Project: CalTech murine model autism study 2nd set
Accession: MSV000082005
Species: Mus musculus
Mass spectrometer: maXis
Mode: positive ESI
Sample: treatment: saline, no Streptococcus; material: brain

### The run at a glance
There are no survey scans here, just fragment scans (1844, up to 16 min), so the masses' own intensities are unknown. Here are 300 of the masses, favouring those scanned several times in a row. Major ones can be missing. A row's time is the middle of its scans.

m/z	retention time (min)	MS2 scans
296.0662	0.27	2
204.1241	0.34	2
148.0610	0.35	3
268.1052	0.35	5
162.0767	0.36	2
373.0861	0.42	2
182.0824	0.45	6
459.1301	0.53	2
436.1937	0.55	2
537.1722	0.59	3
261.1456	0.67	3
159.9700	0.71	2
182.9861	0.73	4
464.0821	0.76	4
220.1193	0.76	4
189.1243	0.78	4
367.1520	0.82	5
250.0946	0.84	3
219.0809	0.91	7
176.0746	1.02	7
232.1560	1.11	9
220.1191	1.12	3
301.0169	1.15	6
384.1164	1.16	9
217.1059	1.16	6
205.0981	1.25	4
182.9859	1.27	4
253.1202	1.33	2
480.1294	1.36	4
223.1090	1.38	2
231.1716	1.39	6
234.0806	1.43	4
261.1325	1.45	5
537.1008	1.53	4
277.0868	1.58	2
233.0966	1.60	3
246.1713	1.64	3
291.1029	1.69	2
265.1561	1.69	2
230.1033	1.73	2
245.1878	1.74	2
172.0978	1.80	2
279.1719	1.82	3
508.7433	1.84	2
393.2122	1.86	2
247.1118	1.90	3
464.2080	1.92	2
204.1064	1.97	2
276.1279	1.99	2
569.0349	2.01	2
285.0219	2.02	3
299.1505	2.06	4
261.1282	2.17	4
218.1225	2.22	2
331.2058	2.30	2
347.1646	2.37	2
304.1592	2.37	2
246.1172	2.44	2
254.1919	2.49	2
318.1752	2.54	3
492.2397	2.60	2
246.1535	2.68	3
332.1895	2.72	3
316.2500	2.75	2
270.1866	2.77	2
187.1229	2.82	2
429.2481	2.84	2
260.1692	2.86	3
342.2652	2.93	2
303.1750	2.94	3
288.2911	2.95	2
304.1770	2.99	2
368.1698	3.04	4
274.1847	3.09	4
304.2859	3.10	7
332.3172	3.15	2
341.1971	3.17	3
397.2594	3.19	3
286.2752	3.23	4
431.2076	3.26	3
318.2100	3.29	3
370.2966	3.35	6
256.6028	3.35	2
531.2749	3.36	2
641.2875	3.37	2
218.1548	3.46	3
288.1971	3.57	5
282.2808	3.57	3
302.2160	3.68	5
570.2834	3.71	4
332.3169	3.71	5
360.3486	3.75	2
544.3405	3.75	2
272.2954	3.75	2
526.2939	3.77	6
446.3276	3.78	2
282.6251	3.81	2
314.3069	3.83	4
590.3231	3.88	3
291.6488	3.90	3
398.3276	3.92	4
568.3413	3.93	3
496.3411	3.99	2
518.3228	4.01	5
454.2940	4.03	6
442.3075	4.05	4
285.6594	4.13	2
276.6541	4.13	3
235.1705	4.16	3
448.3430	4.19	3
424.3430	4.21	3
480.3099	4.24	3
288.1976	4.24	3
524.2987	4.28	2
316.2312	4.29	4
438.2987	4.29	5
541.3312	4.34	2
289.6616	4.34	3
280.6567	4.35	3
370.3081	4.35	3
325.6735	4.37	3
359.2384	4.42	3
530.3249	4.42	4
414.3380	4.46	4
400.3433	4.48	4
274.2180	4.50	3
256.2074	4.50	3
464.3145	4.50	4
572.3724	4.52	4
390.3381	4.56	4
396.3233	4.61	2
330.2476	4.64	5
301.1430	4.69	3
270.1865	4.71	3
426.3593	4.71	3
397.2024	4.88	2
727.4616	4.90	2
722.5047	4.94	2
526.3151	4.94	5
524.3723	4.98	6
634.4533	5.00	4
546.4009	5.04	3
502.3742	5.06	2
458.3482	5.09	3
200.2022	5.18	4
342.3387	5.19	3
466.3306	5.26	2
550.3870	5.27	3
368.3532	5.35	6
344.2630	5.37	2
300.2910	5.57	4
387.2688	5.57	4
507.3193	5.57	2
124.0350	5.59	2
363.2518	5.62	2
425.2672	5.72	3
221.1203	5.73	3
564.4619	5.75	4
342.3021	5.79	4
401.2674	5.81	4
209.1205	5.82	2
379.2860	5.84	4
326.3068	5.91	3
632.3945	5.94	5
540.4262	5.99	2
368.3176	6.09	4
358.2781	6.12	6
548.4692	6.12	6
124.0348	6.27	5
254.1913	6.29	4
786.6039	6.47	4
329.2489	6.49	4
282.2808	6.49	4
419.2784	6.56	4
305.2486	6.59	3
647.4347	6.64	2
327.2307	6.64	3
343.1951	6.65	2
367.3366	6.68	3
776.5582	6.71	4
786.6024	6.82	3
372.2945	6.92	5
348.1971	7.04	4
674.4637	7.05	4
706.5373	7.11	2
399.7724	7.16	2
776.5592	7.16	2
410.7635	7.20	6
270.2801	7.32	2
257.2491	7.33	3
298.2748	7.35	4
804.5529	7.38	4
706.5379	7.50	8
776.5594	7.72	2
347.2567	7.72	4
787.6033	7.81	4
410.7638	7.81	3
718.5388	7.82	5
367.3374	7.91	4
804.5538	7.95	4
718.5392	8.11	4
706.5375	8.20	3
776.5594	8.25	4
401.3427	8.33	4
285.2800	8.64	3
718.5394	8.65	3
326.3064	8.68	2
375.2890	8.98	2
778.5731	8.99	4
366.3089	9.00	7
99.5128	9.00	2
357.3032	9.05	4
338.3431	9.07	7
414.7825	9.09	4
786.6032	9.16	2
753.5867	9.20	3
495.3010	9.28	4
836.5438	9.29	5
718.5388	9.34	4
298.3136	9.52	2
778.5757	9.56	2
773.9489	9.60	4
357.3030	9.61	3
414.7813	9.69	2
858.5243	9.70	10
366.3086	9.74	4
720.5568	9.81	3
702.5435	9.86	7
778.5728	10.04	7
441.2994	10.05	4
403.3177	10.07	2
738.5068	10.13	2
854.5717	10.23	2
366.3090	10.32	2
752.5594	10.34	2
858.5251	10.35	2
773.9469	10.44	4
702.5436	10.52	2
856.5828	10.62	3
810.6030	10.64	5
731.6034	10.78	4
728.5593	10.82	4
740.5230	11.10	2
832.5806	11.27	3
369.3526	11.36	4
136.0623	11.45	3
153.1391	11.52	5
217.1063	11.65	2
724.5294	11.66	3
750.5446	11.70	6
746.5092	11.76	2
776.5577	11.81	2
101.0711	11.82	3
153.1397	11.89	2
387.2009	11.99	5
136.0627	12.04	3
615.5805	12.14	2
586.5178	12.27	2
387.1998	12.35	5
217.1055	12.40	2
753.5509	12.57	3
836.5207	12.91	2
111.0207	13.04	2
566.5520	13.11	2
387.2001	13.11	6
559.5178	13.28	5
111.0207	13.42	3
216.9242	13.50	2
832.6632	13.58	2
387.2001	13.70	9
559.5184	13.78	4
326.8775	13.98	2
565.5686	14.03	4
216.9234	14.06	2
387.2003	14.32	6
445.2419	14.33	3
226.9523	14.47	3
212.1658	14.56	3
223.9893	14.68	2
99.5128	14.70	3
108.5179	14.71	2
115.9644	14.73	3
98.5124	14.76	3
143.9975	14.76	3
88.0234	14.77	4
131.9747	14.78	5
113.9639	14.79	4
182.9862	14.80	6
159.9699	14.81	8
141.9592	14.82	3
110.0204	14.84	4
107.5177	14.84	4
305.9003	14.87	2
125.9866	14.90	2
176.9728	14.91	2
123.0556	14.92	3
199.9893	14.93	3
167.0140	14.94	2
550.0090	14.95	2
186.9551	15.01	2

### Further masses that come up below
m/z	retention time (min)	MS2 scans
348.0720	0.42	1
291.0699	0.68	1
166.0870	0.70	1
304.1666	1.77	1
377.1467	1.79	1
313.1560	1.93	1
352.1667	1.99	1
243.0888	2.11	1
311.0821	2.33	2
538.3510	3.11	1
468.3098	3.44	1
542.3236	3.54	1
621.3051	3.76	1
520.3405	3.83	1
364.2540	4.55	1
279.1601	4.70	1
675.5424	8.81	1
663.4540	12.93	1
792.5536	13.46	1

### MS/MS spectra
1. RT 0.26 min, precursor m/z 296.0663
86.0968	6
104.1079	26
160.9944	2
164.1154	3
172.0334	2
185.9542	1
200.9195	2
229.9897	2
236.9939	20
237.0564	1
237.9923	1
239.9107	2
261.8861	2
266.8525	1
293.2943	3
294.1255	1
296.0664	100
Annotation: Losses from the precursor: C3H9N to 236.9939. [M+K]+ of C8H20NO6P, probably Glycero-3-phosphocholine, C[N+](C)(C)CCOP(=O)([O-])OCC(O)CO. This scan alone may not settle the call.
Candidates for C8H20NO6P [M+K]+, with the chance of each: Glycero-3-phosphocholine, C[N+](C)(C)CCOP(=O)([O-])OCC(O)CO: 89% | not listed: 11%

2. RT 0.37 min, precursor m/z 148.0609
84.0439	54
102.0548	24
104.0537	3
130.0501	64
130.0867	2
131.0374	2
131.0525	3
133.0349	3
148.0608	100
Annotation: glutamic acid, C5H9NO4, [M+H]+, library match (level 2). SMILES NC(CCC(=O)O)C(=O)O

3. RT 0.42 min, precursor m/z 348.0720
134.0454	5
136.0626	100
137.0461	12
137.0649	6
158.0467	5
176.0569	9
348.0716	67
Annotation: Peaks explained: 176.0569 C7H6N5O+, 137.0461 C5H5N4O+, 136.0626 C5H6N5+. [M+H]+ of C10H14N5O7P: adenosine 5'-monophosphate, Nc1ncnc2c1ncn2C1OC(COP(=O)(O)O)C(O)C1O, or an isomer much like it.
Candidates for C10H14N5O7P [M+H]+, with the chance of each: adenosine 5'-monophosphate, Nc1ncnc2c1ncn2C1OC(COP(=O)(O)O)C(O)C1O: 38% | 2'-Adenylic acid, Nc1ncnc2c1ncn2C1OC(CO)C(O)C1OP(=O)(O)O: 6% | 3'-AMP, Nc1ncnc2c1ncn2C1OC(CO)C(OP(=O)(O)O)C1O: 5% | Nc1ncnc2c1ncn2C1(O)OCC(OCP(=O)(O)O)C1O: 4% | 7-(5-O-phosphono-ribofuranosyl)-7H-purin-2-amine, N=c1nc2ncn(C3OC(COP(=O)(O)O)C(O)C3O)c2c[nH]1: 4% | not listed: 43%

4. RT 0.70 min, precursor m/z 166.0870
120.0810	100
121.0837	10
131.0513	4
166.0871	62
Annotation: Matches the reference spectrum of Phenylalanine. Formula C9H11NO2, ion [M+H]+, structure NC(Cc1ccccc1)C(=O)O.

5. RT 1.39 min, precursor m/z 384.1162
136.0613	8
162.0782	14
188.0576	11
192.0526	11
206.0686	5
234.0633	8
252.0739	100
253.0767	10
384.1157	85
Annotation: Fragment formulas: 252.0739 C9H10N5O4+, 188.0576 C8H6N5O+, 162.0782 C7H8N5+. [M+H]+, C14H17N5O8, C(C(=O)O)C(Nc1ncnc2c1ncn2C1OC(CO)C(O)C1O)C(=O)O, S-N6-succinyladenosine [level 2]

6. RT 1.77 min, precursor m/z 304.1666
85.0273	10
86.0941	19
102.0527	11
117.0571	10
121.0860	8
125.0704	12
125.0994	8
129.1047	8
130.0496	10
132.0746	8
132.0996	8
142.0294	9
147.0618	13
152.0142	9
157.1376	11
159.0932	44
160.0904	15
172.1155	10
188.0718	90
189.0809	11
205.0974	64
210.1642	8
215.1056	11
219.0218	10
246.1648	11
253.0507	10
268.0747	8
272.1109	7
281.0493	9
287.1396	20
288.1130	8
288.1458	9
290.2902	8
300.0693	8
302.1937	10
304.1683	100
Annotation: Losses from the precursor: NH3 to 287.1396. Assigned ions: 287.1396 C16H19N2O3+, 205.0974 C11H13N2O2+, 188.0718 C11H10NO2+. Likely Val-trp, CC(C)C(N)C(=O)NC(Cc1c[nH]c2ccccc12)C(=O)O or a close isomer (C16H21N3O3, [M+H]+).
Candidates for C16H21N3O3 [M+H]+, with the chance of each: Val-trp, CC(C)C(N)C(=O)NC(Cc1c[nH]c2ccccc12)C(=O)O: 32% | 2-(2-aminopentanoylamino)-3-(1H-indol-3-yl)propanoic acid, CCCC(N)C(=O)NC(Cc1c[nH]c2ccccc12)C(=O)O: 28% | not listed: 40%

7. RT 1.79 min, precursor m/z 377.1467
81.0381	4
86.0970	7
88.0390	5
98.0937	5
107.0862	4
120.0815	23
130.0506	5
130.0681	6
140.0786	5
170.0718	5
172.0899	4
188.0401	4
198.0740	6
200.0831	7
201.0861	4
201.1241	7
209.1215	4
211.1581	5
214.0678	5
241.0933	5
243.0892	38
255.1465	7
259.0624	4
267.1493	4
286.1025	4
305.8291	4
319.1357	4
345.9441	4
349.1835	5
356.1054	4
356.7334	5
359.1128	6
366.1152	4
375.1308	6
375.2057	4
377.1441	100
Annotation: Assigned ions: 201.1241 C9H17N2O3+, 120.0815 C8H10N+. Tentatively Riboflavin, Cc1cc2nc3c(=O)[nH]c(=O)nc-3n(CC(O)C(O)C(O)CO)c2cc1C (C17H20N4O6, [M+H]+).
Candidates for C17H20N4O6 [M+H]+, with the chance of each: Riboflavin, Cc1cc2nc3c(=O)[nH]c(=O)nc-3n(CC(O)C(O)C(O)CO)c2cc1C: 58% | Cc1ccc2c(nc3c(=O)[nH]c(=O)nc-3n2CC(O)C(O)C(O)CO)c1C: 9% | not listed: 33%

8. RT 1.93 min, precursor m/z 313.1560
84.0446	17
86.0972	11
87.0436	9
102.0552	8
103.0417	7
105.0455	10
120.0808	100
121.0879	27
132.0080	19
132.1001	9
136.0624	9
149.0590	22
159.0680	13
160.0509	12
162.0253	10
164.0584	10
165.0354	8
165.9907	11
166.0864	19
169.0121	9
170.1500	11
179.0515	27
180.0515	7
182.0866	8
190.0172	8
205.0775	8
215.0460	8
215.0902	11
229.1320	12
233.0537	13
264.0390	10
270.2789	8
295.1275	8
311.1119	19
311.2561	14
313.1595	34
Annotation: Assigned ions: 166.0864 C9H12NO2+, 149.0590 C9H9O2+, 120.0808 C8H10N+, 84.0446 C4H6NO+. Tentatively Phe-Phe, NC(Cc1ccccc1)C(=O)NC(Cc1ccccc1)C(=O)O or a related isomer (C18H20N2O3, [M+H]+). Likely class: Carboxylic acids and derivatives.
Candidates for C18H20N2O3 [M+H]+, with the chance of each: Phe-Phe, NC(Cc1ccccc1)C(=O)NC(Cc1ccccc1)C(=O)O: 35% | Cc1ccc(NC(=O)NC(Cc2ccccc2)C(=O)O)cc1C: 3% | not listed: 62%

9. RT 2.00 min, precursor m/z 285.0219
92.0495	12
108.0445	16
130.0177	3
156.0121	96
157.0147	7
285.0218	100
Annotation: Fragment formulas: 156.0121 C6H6NO2S+, 108.0445 C6H6NO+. Putatively Sulfachloropyridazine (C10H9ClN4O2S, [M+H]+): Nc1ccc(S(=O)(=O)Nc2ccc(Cl)nn2)cc1 Alternative with the same formula: Sulfaclozine (Nc1ccc(S(=O)(=O)Nc2cncc(Cl)n2)cc1).

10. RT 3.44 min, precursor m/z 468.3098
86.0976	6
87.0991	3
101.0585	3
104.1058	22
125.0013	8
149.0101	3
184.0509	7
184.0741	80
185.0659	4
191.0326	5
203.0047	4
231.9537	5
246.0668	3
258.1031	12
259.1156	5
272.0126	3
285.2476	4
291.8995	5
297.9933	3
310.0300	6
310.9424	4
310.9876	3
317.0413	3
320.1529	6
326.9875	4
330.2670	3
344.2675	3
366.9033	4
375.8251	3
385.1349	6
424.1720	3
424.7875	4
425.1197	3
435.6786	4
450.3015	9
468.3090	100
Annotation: Assigned ions: 191.0326 C3H12O7P+, 184.0741 C5H15NO4P+, 86.0976 C5H12N+. Fragments are those of a lysophosphatidylcholine. Mass fits LPC 14:0, C22H46NO7P, as [M+H]+.

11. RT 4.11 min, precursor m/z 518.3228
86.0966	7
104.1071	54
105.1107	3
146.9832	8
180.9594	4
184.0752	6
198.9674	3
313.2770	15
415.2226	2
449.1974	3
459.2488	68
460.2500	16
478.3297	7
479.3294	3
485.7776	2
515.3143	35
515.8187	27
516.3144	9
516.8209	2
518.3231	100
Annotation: Losses from the precursor: C3H9N to 459.2488. Fragment formulas: 459.2488 C21H41NaO7P+, 104.1071 C5H14NO+, 86.0966 C5H12N+. Probably LPC 16:0, C24H50NO7P, as [M+Na]+.

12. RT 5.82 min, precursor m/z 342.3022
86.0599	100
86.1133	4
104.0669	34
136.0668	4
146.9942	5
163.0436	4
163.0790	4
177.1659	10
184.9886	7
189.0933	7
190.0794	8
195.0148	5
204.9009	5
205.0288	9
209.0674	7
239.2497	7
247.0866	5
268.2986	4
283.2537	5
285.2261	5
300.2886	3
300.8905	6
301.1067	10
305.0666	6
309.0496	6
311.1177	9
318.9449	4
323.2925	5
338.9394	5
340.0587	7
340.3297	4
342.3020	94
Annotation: Tentatively GABA-C16:0, CCCCCCCCCCCCCCCC(=O)NCCCC(=O)O or a related isomer (C20H39NO3, [M+H]+). This scan alone may not settle the call.
Candidates for C20H39NO3 [M+H]+, with the chance of each: GABA-C16:0, CCCCCCCCCCCCCCCC(=O)NCCCC(=O)O: 46% | not listed: 54%

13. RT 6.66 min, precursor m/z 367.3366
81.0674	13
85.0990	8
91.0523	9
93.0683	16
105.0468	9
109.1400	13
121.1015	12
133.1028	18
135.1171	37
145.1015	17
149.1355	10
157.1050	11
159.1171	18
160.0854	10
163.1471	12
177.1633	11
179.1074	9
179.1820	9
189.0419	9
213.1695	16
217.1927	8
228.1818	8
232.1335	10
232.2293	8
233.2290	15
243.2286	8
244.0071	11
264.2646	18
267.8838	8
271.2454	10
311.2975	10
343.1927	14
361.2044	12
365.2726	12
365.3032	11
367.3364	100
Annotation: Fragments: 159.1171 C12H15+, 135.1171 C10H15+. Tentatively cholest-5-ene-3beta,24-diol, CC(C)C(O)CCC(C)C1CCC2C3CC=C4CC(O)CCC4(C)C3CCC12C or a related isomer (C27H46O2, [M+H-2H2O]+).

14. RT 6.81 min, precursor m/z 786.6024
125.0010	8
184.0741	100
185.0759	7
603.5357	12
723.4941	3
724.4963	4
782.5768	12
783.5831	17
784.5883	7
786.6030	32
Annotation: Assigned product ions: 603.5357 C39H71O4+, 184.0741 C5H15NO4P+, 125.0010 C2H6O4P+. Fragments are those of a phosphatidylcholine. Mass fits PC 36:2, C44H84NO8P, as [M+H]+.

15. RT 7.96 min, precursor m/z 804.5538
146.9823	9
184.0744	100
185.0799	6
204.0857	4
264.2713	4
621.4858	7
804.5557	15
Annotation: [M+H]+ of PC 38:7, C46H78NO8P.

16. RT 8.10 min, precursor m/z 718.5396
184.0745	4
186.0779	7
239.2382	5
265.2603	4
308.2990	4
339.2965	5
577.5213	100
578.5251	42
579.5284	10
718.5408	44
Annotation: Peaks explained: 577.5213 C37H69O4+, 239.2382 C16H31O+. Lipid: PE 34:1 (C39H76NO8P, [M+H]+).

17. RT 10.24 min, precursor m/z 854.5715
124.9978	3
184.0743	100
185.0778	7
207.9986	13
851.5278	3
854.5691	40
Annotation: Lipid: PC 42:10 (C50H80NO8P, [M+H]+).

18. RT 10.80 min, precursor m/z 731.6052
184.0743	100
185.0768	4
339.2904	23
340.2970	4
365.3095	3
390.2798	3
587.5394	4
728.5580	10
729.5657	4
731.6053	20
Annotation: Assigned ions: 339.2904 C21H39O3+, 184.0743 C5H15NO4P+. Lipid: SM 36:1;O2 (C41H83N2O6P, [M+H]+).

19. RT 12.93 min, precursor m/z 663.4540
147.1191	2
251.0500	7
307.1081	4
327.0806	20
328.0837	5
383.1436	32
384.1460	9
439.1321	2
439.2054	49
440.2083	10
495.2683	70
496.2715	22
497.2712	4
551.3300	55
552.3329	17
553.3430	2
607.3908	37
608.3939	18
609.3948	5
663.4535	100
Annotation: Fragment formulas: 607.3908 C38H56O4P+, 551.3300 C34H48O4P+, 495.2683 C30H40O4P+, 439.2054 C26H32O4P+, 383.1436 C22H24O4P+. [M+H]+, C42H63O4P, C(C)(C)(C)c1ccc(OP(=O)(Oc2ccc(C(C)(C)C)cc2C(C)(C)C)Oc2ccc(C(C)(C)C)cc2C(C)(C)C)c(C(C)(C)C)c1, Tris(2,4-di-tert-butylphenyl)phosphate [level 2]

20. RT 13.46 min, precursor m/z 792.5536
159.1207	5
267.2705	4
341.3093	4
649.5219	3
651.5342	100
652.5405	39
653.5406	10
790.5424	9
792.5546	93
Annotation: PE 40:6, C45H78NO8P, [M+H]+; phosphatidylethanolamine by its class-specific fragments.

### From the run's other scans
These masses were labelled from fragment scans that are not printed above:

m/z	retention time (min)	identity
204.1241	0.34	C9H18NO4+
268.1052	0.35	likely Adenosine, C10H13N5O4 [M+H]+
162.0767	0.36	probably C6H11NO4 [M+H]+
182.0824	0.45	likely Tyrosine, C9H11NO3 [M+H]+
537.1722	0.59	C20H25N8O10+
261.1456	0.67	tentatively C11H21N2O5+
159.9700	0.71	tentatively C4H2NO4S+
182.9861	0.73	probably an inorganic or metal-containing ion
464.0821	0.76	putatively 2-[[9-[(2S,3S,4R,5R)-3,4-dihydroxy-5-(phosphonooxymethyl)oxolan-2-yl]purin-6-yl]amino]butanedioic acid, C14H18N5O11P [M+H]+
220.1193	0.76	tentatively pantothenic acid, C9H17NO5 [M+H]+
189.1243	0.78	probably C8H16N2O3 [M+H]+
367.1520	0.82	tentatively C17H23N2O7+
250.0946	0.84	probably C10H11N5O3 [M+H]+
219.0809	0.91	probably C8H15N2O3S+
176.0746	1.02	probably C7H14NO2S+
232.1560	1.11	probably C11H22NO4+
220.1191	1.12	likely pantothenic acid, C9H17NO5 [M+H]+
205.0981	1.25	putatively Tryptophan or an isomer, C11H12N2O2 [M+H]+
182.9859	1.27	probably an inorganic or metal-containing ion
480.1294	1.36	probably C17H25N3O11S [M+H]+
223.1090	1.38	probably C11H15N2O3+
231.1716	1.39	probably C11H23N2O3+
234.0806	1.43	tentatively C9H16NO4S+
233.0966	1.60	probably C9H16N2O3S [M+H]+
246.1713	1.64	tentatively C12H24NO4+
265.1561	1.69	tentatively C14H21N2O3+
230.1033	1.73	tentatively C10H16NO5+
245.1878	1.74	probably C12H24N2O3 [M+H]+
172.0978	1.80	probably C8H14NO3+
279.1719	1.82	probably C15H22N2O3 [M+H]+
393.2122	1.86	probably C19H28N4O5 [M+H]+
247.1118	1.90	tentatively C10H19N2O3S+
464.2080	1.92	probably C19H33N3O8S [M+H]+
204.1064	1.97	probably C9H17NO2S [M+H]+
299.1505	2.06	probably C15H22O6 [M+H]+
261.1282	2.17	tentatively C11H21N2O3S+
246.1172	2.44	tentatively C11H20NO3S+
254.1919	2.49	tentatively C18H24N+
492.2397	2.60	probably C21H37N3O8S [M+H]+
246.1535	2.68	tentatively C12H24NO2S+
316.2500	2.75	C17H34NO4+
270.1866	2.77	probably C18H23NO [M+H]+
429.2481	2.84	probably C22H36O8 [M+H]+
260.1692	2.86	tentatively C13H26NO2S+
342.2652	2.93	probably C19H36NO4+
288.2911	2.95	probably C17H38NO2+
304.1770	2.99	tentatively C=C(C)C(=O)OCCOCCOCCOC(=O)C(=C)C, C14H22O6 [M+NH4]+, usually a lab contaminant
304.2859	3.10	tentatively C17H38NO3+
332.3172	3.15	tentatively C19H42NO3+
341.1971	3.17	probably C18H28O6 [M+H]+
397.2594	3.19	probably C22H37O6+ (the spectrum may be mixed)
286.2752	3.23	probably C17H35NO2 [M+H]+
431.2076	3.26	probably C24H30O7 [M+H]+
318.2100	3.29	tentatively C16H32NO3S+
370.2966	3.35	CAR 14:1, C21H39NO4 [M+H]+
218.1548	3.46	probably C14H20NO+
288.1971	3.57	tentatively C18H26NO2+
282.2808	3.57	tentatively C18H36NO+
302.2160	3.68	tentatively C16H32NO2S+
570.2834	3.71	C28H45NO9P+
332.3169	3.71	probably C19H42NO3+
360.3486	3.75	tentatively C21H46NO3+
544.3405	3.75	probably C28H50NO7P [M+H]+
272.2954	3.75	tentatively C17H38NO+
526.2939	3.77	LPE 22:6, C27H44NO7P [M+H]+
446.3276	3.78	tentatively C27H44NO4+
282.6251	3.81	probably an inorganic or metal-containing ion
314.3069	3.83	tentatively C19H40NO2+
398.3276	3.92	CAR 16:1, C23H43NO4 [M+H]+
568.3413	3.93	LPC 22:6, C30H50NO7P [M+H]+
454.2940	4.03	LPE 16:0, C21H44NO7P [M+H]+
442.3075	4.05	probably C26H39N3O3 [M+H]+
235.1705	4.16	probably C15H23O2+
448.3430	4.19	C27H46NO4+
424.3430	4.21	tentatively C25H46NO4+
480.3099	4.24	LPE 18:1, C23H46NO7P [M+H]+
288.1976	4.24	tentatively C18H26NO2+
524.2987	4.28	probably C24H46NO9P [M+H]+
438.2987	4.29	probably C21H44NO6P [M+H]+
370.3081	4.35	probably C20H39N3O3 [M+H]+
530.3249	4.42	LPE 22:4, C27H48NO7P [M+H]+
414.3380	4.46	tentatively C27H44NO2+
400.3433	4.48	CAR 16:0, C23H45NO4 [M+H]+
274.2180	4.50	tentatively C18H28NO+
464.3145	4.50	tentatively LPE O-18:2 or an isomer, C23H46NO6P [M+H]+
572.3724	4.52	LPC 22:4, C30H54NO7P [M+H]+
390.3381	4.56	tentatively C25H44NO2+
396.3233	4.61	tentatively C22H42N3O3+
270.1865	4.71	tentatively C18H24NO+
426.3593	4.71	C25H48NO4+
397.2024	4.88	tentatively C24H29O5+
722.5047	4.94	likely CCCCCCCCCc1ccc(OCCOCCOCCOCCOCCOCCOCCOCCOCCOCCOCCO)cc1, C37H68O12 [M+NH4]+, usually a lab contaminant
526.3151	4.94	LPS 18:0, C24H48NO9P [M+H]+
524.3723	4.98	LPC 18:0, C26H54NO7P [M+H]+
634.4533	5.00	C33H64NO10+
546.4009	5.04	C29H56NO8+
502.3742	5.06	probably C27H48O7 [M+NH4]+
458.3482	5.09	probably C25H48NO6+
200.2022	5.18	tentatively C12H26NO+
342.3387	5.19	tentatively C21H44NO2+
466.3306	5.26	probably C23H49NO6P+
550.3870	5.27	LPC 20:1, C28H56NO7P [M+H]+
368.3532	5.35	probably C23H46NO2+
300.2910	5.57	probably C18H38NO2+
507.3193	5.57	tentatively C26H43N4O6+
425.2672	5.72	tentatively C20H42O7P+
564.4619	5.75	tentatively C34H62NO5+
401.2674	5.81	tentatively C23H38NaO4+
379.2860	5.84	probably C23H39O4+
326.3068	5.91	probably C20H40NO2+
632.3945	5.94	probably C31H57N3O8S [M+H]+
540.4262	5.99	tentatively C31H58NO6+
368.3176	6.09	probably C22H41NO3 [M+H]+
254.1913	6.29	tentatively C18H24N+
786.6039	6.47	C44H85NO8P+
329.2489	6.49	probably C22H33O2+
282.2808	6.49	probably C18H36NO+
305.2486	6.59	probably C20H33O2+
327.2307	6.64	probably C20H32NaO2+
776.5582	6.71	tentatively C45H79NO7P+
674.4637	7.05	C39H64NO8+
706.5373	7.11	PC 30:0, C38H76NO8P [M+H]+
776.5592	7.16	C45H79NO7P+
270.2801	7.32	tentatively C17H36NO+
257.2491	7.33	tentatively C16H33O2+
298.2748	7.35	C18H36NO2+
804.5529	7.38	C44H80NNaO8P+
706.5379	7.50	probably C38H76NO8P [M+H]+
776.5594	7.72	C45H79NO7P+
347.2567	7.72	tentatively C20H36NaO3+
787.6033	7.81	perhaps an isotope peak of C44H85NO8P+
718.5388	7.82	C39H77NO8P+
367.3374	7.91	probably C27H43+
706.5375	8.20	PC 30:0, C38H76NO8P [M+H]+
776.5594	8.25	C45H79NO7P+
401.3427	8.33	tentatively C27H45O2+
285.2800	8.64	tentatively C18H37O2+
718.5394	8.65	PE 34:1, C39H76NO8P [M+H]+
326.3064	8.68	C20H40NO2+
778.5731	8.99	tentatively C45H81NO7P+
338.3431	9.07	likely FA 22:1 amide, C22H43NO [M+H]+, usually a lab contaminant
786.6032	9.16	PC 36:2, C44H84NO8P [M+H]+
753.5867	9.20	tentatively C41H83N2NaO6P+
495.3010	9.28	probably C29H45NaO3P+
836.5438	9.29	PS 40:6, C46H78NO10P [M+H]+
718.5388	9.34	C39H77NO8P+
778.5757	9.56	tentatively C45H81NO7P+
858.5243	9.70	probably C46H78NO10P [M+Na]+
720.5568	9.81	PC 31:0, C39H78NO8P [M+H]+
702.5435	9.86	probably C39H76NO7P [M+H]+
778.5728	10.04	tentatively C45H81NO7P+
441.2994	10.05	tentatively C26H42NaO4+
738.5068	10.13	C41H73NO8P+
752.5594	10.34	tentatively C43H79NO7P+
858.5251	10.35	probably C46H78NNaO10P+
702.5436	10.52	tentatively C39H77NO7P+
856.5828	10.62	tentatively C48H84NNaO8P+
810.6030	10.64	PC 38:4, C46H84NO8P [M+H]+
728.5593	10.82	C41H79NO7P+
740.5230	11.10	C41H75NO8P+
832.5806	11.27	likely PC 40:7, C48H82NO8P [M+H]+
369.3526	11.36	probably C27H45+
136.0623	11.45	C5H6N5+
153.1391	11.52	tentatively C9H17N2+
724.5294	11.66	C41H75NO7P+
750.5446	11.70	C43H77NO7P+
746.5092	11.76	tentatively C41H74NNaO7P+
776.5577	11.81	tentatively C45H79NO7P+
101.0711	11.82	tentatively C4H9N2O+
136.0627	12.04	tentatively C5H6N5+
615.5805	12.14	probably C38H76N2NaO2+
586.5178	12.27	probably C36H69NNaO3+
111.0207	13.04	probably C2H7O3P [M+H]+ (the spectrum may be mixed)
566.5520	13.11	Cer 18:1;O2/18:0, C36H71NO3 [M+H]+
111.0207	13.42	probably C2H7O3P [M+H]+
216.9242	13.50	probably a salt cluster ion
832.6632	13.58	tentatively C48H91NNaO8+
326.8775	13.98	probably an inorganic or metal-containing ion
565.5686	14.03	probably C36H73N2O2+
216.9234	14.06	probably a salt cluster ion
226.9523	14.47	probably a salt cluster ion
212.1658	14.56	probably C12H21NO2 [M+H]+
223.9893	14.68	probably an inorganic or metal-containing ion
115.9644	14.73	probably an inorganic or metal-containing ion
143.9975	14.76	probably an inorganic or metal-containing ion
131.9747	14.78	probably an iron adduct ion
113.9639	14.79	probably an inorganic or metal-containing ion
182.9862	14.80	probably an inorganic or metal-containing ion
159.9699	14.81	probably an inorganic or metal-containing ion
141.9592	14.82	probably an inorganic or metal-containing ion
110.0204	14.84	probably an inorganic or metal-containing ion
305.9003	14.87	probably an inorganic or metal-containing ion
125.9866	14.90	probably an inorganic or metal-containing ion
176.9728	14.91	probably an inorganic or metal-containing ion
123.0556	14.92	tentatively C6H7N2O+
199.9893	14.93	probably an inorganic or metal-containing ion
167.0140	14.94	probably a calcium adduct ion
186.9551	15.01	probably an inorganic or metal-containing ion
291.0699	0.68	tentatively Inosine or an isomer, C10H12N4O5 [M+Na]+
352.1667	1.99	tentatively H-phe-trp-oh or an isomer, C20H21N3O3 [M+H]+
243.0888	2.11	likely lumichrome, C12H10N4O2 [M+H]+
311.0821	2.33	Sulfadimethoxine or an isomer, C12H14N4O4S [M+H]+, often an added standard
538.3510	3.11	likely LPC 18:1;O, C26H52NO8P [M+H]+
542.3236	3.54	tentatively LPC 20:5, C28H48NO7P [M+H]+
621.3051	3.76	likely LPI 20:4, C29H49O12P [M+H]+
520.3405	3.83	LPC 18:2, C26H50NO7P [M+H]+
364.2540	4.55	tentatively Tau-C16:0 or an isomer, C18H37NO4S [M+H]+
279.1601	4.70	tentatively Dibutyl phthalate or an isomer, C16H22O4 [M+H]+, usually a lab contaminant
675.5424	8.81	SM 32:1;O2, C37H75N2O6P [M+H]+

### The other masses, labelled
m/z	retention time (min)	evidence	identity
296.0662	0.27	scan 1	likely Glycero-3-phosphocholine, C8H20NO6P [M+K]+
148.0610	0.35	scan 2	putatively glutamic acid, C5H9NO4 [M+H]+
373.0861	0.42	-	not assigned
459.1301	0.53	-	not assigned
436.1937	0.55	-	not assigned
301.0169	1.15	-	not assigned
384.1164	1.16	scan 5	putatively S-N6-succinyladenosine, C14H17N5O8 [M+H]+
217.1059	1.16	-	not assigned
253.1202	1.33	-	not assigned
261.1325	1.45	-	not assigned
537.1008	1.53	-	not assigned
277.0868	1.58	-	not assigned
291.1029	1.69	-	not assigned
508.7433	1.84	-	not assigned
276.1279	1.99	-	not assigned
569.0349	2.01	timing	probably [2M+H]+ of the molecule that gives 285.0219 (putatively Sulfachloropyridazine or an isomer), often an added standard
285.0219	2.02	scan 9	putatively Sulfachloropyridazine or an isomer, C10H9ClN4O2S [M+H]+, often an added standard
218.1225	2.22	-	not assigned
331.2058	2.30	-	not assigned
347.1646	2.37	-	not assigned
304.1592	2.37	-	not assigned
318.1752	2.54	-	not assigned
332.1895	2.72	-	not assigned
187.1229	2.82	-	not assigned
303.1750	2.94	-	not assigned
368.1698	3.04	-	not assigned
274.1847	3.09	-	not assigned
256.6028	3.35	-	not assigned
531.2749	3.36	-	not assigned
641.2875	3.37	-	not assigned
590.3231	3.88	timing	probably [M+Na]+ of the molecule that gives 568.3413 (LPC 22:6)
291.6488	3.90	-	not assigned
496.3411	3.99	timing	probably [M+H]+ of the molecule that gives 518.3228 (likely LPC 16:0)
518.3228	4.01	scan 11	likely LPC 16:0, C24H50NO7P [M+Na]+
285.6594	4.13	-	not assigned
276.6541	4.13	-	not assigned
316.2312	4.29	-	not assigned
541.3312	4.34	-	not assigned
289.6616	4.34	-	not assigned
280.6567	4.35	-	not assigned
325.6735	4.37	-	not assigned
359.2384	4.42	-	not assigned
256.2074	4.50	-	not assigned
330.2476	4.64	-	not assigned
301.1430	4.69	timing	probably [M+Na]+ of the molecule that gives 279.1601 (tentatively Dibutyl phthalate or an isomer), usually a lab contaminant
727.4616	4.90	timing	probably [M+Na]+ of the molecule that gives 722.5047 (C37H68O12), usually a lab contaminant
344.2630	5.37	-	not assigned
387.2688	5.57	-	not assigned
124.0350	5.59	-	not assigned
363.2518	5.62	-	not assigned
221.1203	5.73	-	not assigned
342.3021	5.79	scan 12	tentatively GABA-C16:0 or an isomer, C20H39NO3 [M+H]+
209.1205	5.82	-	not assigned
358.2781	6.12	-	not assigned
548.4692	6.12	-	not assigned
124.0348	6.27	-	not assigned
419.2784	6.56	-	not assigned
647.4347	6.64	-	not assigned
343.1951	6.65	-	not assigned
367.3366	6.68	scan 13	tentatively cholest-5-ene-3beta,24-diol or an isomer, C27H46O2 [M+H-2H2O]+
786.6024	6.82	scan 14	PC 36:2, C44H84NO8P [M+H]+
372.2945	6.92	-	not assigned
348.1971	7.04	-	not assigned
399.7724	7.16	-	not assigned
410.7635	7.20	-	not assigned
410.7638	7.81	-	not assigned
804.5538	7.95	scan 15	PC 38:7, C46H78NO8P [M+H]+
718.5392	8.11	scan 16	PE 34:1, C39H76NO8P [M+H]+
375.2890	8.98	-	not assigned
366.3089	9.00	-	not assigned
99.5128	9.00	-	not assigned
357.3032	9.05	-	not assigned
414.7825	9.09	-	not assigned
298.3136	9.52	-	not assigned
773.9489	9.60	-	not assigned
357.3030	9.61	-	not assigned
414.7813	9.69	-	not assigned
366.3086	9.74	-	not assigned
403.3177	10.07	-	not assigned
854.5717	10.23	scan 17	PC 42:10, C50H80NO8P [M+H]+
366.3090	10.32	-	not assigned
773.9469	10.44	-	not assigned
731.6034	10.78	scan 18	SM 36:1;O2, C41H83N2O6P [M+H]+
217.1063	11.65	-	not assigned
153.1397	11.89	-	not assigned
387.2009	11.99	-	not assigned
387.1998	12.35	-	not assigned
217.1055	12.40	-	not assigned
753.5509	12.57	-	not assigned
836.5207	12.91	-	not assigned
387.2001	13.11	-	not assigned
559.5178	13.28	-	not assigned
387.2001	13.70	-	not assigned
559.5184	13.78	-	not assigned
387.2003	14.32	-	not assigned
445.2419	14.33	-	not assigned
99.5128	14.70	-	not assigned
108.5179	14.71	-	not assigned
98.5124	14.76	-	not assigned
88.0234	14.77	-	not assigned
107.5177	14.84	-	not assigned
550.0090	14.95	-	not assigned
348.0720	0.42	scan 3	adenosine 5'-monophosphate or an isomer, C10H14N5O7P [M+H]+
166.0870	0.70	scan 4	putatively Phenylalanine, C9H11NO2 [M+H]+
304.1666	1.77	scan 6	likely Val-trp or an isomer, C16H21N3O3 [M+H]+
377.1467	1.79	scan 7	tentatively Riboflavin, C17H20N4O6 [M+H]+
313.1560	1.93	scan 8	tentatively Phe-Phe or an isomer, C18H20N2O3 [M+H]+
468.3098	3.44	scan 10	LPC 14:0, C22H46NO7P [M+H]+
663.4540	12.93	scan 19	putatively Tris(2,4-di-tert-butylphenyl)phosphate, C42H63O4P [M+H]+, usually a lab contaminant
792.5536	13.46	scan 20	PE 40:6, C45H78NO8P [M+H]+

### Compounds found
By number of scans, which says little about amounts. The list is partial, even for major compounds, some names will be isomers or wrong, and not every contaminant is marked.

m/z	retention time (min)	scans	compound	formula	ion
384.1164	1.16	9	putatively S-N6-succinyladenosine	C14H17N5O8	[M+H]+
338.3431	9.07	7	likely FA 22:1 amide, usually a lab contaminant	C22H43NO	[M+H]+
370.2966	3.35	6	CAR 14:1	C21H39NO4	[M+H]+
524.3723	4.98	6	LPC 18:0	C26H54NO7P	[M+H]+
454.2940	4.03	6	LPE 16:0	C21H44NO7P	[M+H]+
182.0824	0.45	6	likely Tyrosine	C9H11NO3	[M+H]+
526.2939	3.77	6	LPE 22:6	C27H44NO7P	[M+H]+
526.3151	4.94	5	LPS 18:0	C24H48NO9P	[M+H]+
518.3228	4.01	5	likely LPC 16:0	C24H50NO7P	[M+Na]+
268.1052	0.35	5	likely Adenosine	C10H13N5O4	[M+H]+
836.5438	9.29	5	PS 40:6	C46H78NO10P	[M+H]+
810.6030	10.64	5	PC 38:4	C46H84NO8P	[M+H]+
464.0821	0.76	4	putatively 2-[[9-[(2S,3S,4R,5R)-3,4-dihydroxy-5-(phosphonooxymethyl)oxolan-2-yl]purin-6-yl]amino]butanedioic acid	C14H18N5O11P	[M+H]+
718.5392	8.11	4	PE 34:1	C39H76NO8P	[M+H]+
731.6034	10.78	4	SM 36:1;O2	C41H83N2O6P	[M+H]+
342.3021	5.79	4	tentatively GABA-C16:0 or an isomer	C20H39NO3	[M+H]+
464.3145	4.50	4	tentatively LPE O-18:2 or an isomer	C23H46NO6P	[M+H]+
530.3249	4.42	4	LPE 22:4	C27H48NO7P	[M+H]+
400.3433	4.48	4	CAR 16:0	C23H45NO4	[M+H]+
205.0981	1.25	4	putatively Tryptophan or an isomer	C11H12N2O2	[M+H]+
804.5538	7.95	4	PC 38:7	C46H78NO8P	[M+H]+
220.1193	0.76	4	tentatively pantothenic acid	C9H17NO5	[M+H]+
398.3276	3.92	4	CAR 16:1	C23H43NO4	[M+H]+
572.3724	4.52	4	LPC 22:4	C30H54NO7P	[M+H]+
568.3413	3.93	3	LPC 22:6	C30H50NO7P	[M+H]+
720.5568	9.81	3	PC 31:0	C39H78NO8P	[M+H]+
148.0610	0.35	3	putatively glutamic acid	C5H9NO4	[M+H]+
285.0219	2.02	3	putatively Sulfachloropyridazine or an isomer, often an added standard	C10H9ClN4O2S	[M+H]+
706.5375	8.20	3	PC 30:0	C38H76NO8P	[M+H]+
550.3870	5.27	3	LPC 20:1	C28H56NO7P	[M+H]+
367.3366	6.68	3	tentatively cholest-5-ene-3beta,24-diol or an isomer	C27H46O2	[M+H-2H2O]+
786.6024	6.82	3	PC 36:2	C44H84NO8P	[M+H]+
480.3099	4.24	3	LPE 18:1	C23H46NO7P	[M+H]+
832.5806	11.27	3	likely PC 40:7	C48H82NO8P	[M+H]+
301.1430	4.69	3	tentatively Dibutyl phthalate or an isomer, usually a lab contaminant	C16H22O4	probably [M+Na]+
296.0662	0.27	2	likely Glycero-3-phosphocholine	C8H20NO6P	[M+K]+
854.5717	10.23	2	PC 42:10	C50H80NO8P	[M+H]+
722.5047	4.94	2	likely CCCCCCCCCc1ccc(OCCOCCOCCOCCOCCOCCOCCOCCOCCOCCOCCO)cc1, usually a lab contaminant	C37H68O12	[M+NH4]+
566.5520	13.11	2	Cer 18:1;O2/18:0	C36H71NO3	[M+H]+
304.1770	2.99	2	tentatively C=C(C)C(=O)OCCOCCOCCOC(=O)C(=C)C, usually a lab contaminant	C14H22O6	[M+NH4]+
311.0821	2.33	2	Sulfadimethoxine or an isomer, often an added standard	C12H14N4O4S	[M+H]+
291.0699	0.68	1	tentatively Inosine or an isomer	C10H12N4O5	[M+Na]+
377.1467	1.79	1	tentatively Riboflavin	C17H20N4O6	[M+H]+
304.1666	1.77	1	likely Val-trp or an isomer	C16H21N3O3	[M+H]+
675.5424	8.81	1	SM 32:1;O2	C37H75N2O6P	[M+H]+
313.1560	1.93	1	tentatively Phe-Phe or an isomer	C18H20N2O3	[M+H]+
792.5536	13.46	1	PE 40:6	C45H78NO8P	[M+H]+
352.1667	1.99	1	tentatively H-phe-trp-oh or an isomer	C20H21N3O3	[M+H]+
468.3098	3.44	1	LPC 14:0	C22H46NO7P	[M+H]+
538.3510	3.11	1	likely LPC 18:1;O	C26H52NO8P	[M+H]+
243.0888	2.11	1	likely lumichrome	C12H10N4O2	[M+H]+
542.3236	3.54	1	tentatively LPC 20:5	C28H48NO7P	[M+H]+
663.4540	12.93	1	putatively Tris(2,4-di-tert-butylphenyl)phosphate, usually a lab contaminant	C42H63O4P	[M+H]+
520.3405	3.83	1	LPC 18:2	C26H50NO7P	[M+H]+
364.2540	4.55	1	tentatively Tau-C16:0 or an isomer	C18H37NO4S	[M+H]+
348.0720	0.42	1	adenosine 5'-monophosphate or an isomer	C10H14N5O7P	[M+H]+
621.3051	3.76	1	likely LPI 20:4	C29H49O12P	[M+H]+
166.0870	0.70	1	putatively Phenylalanine	C9H11NO2	[M+H]+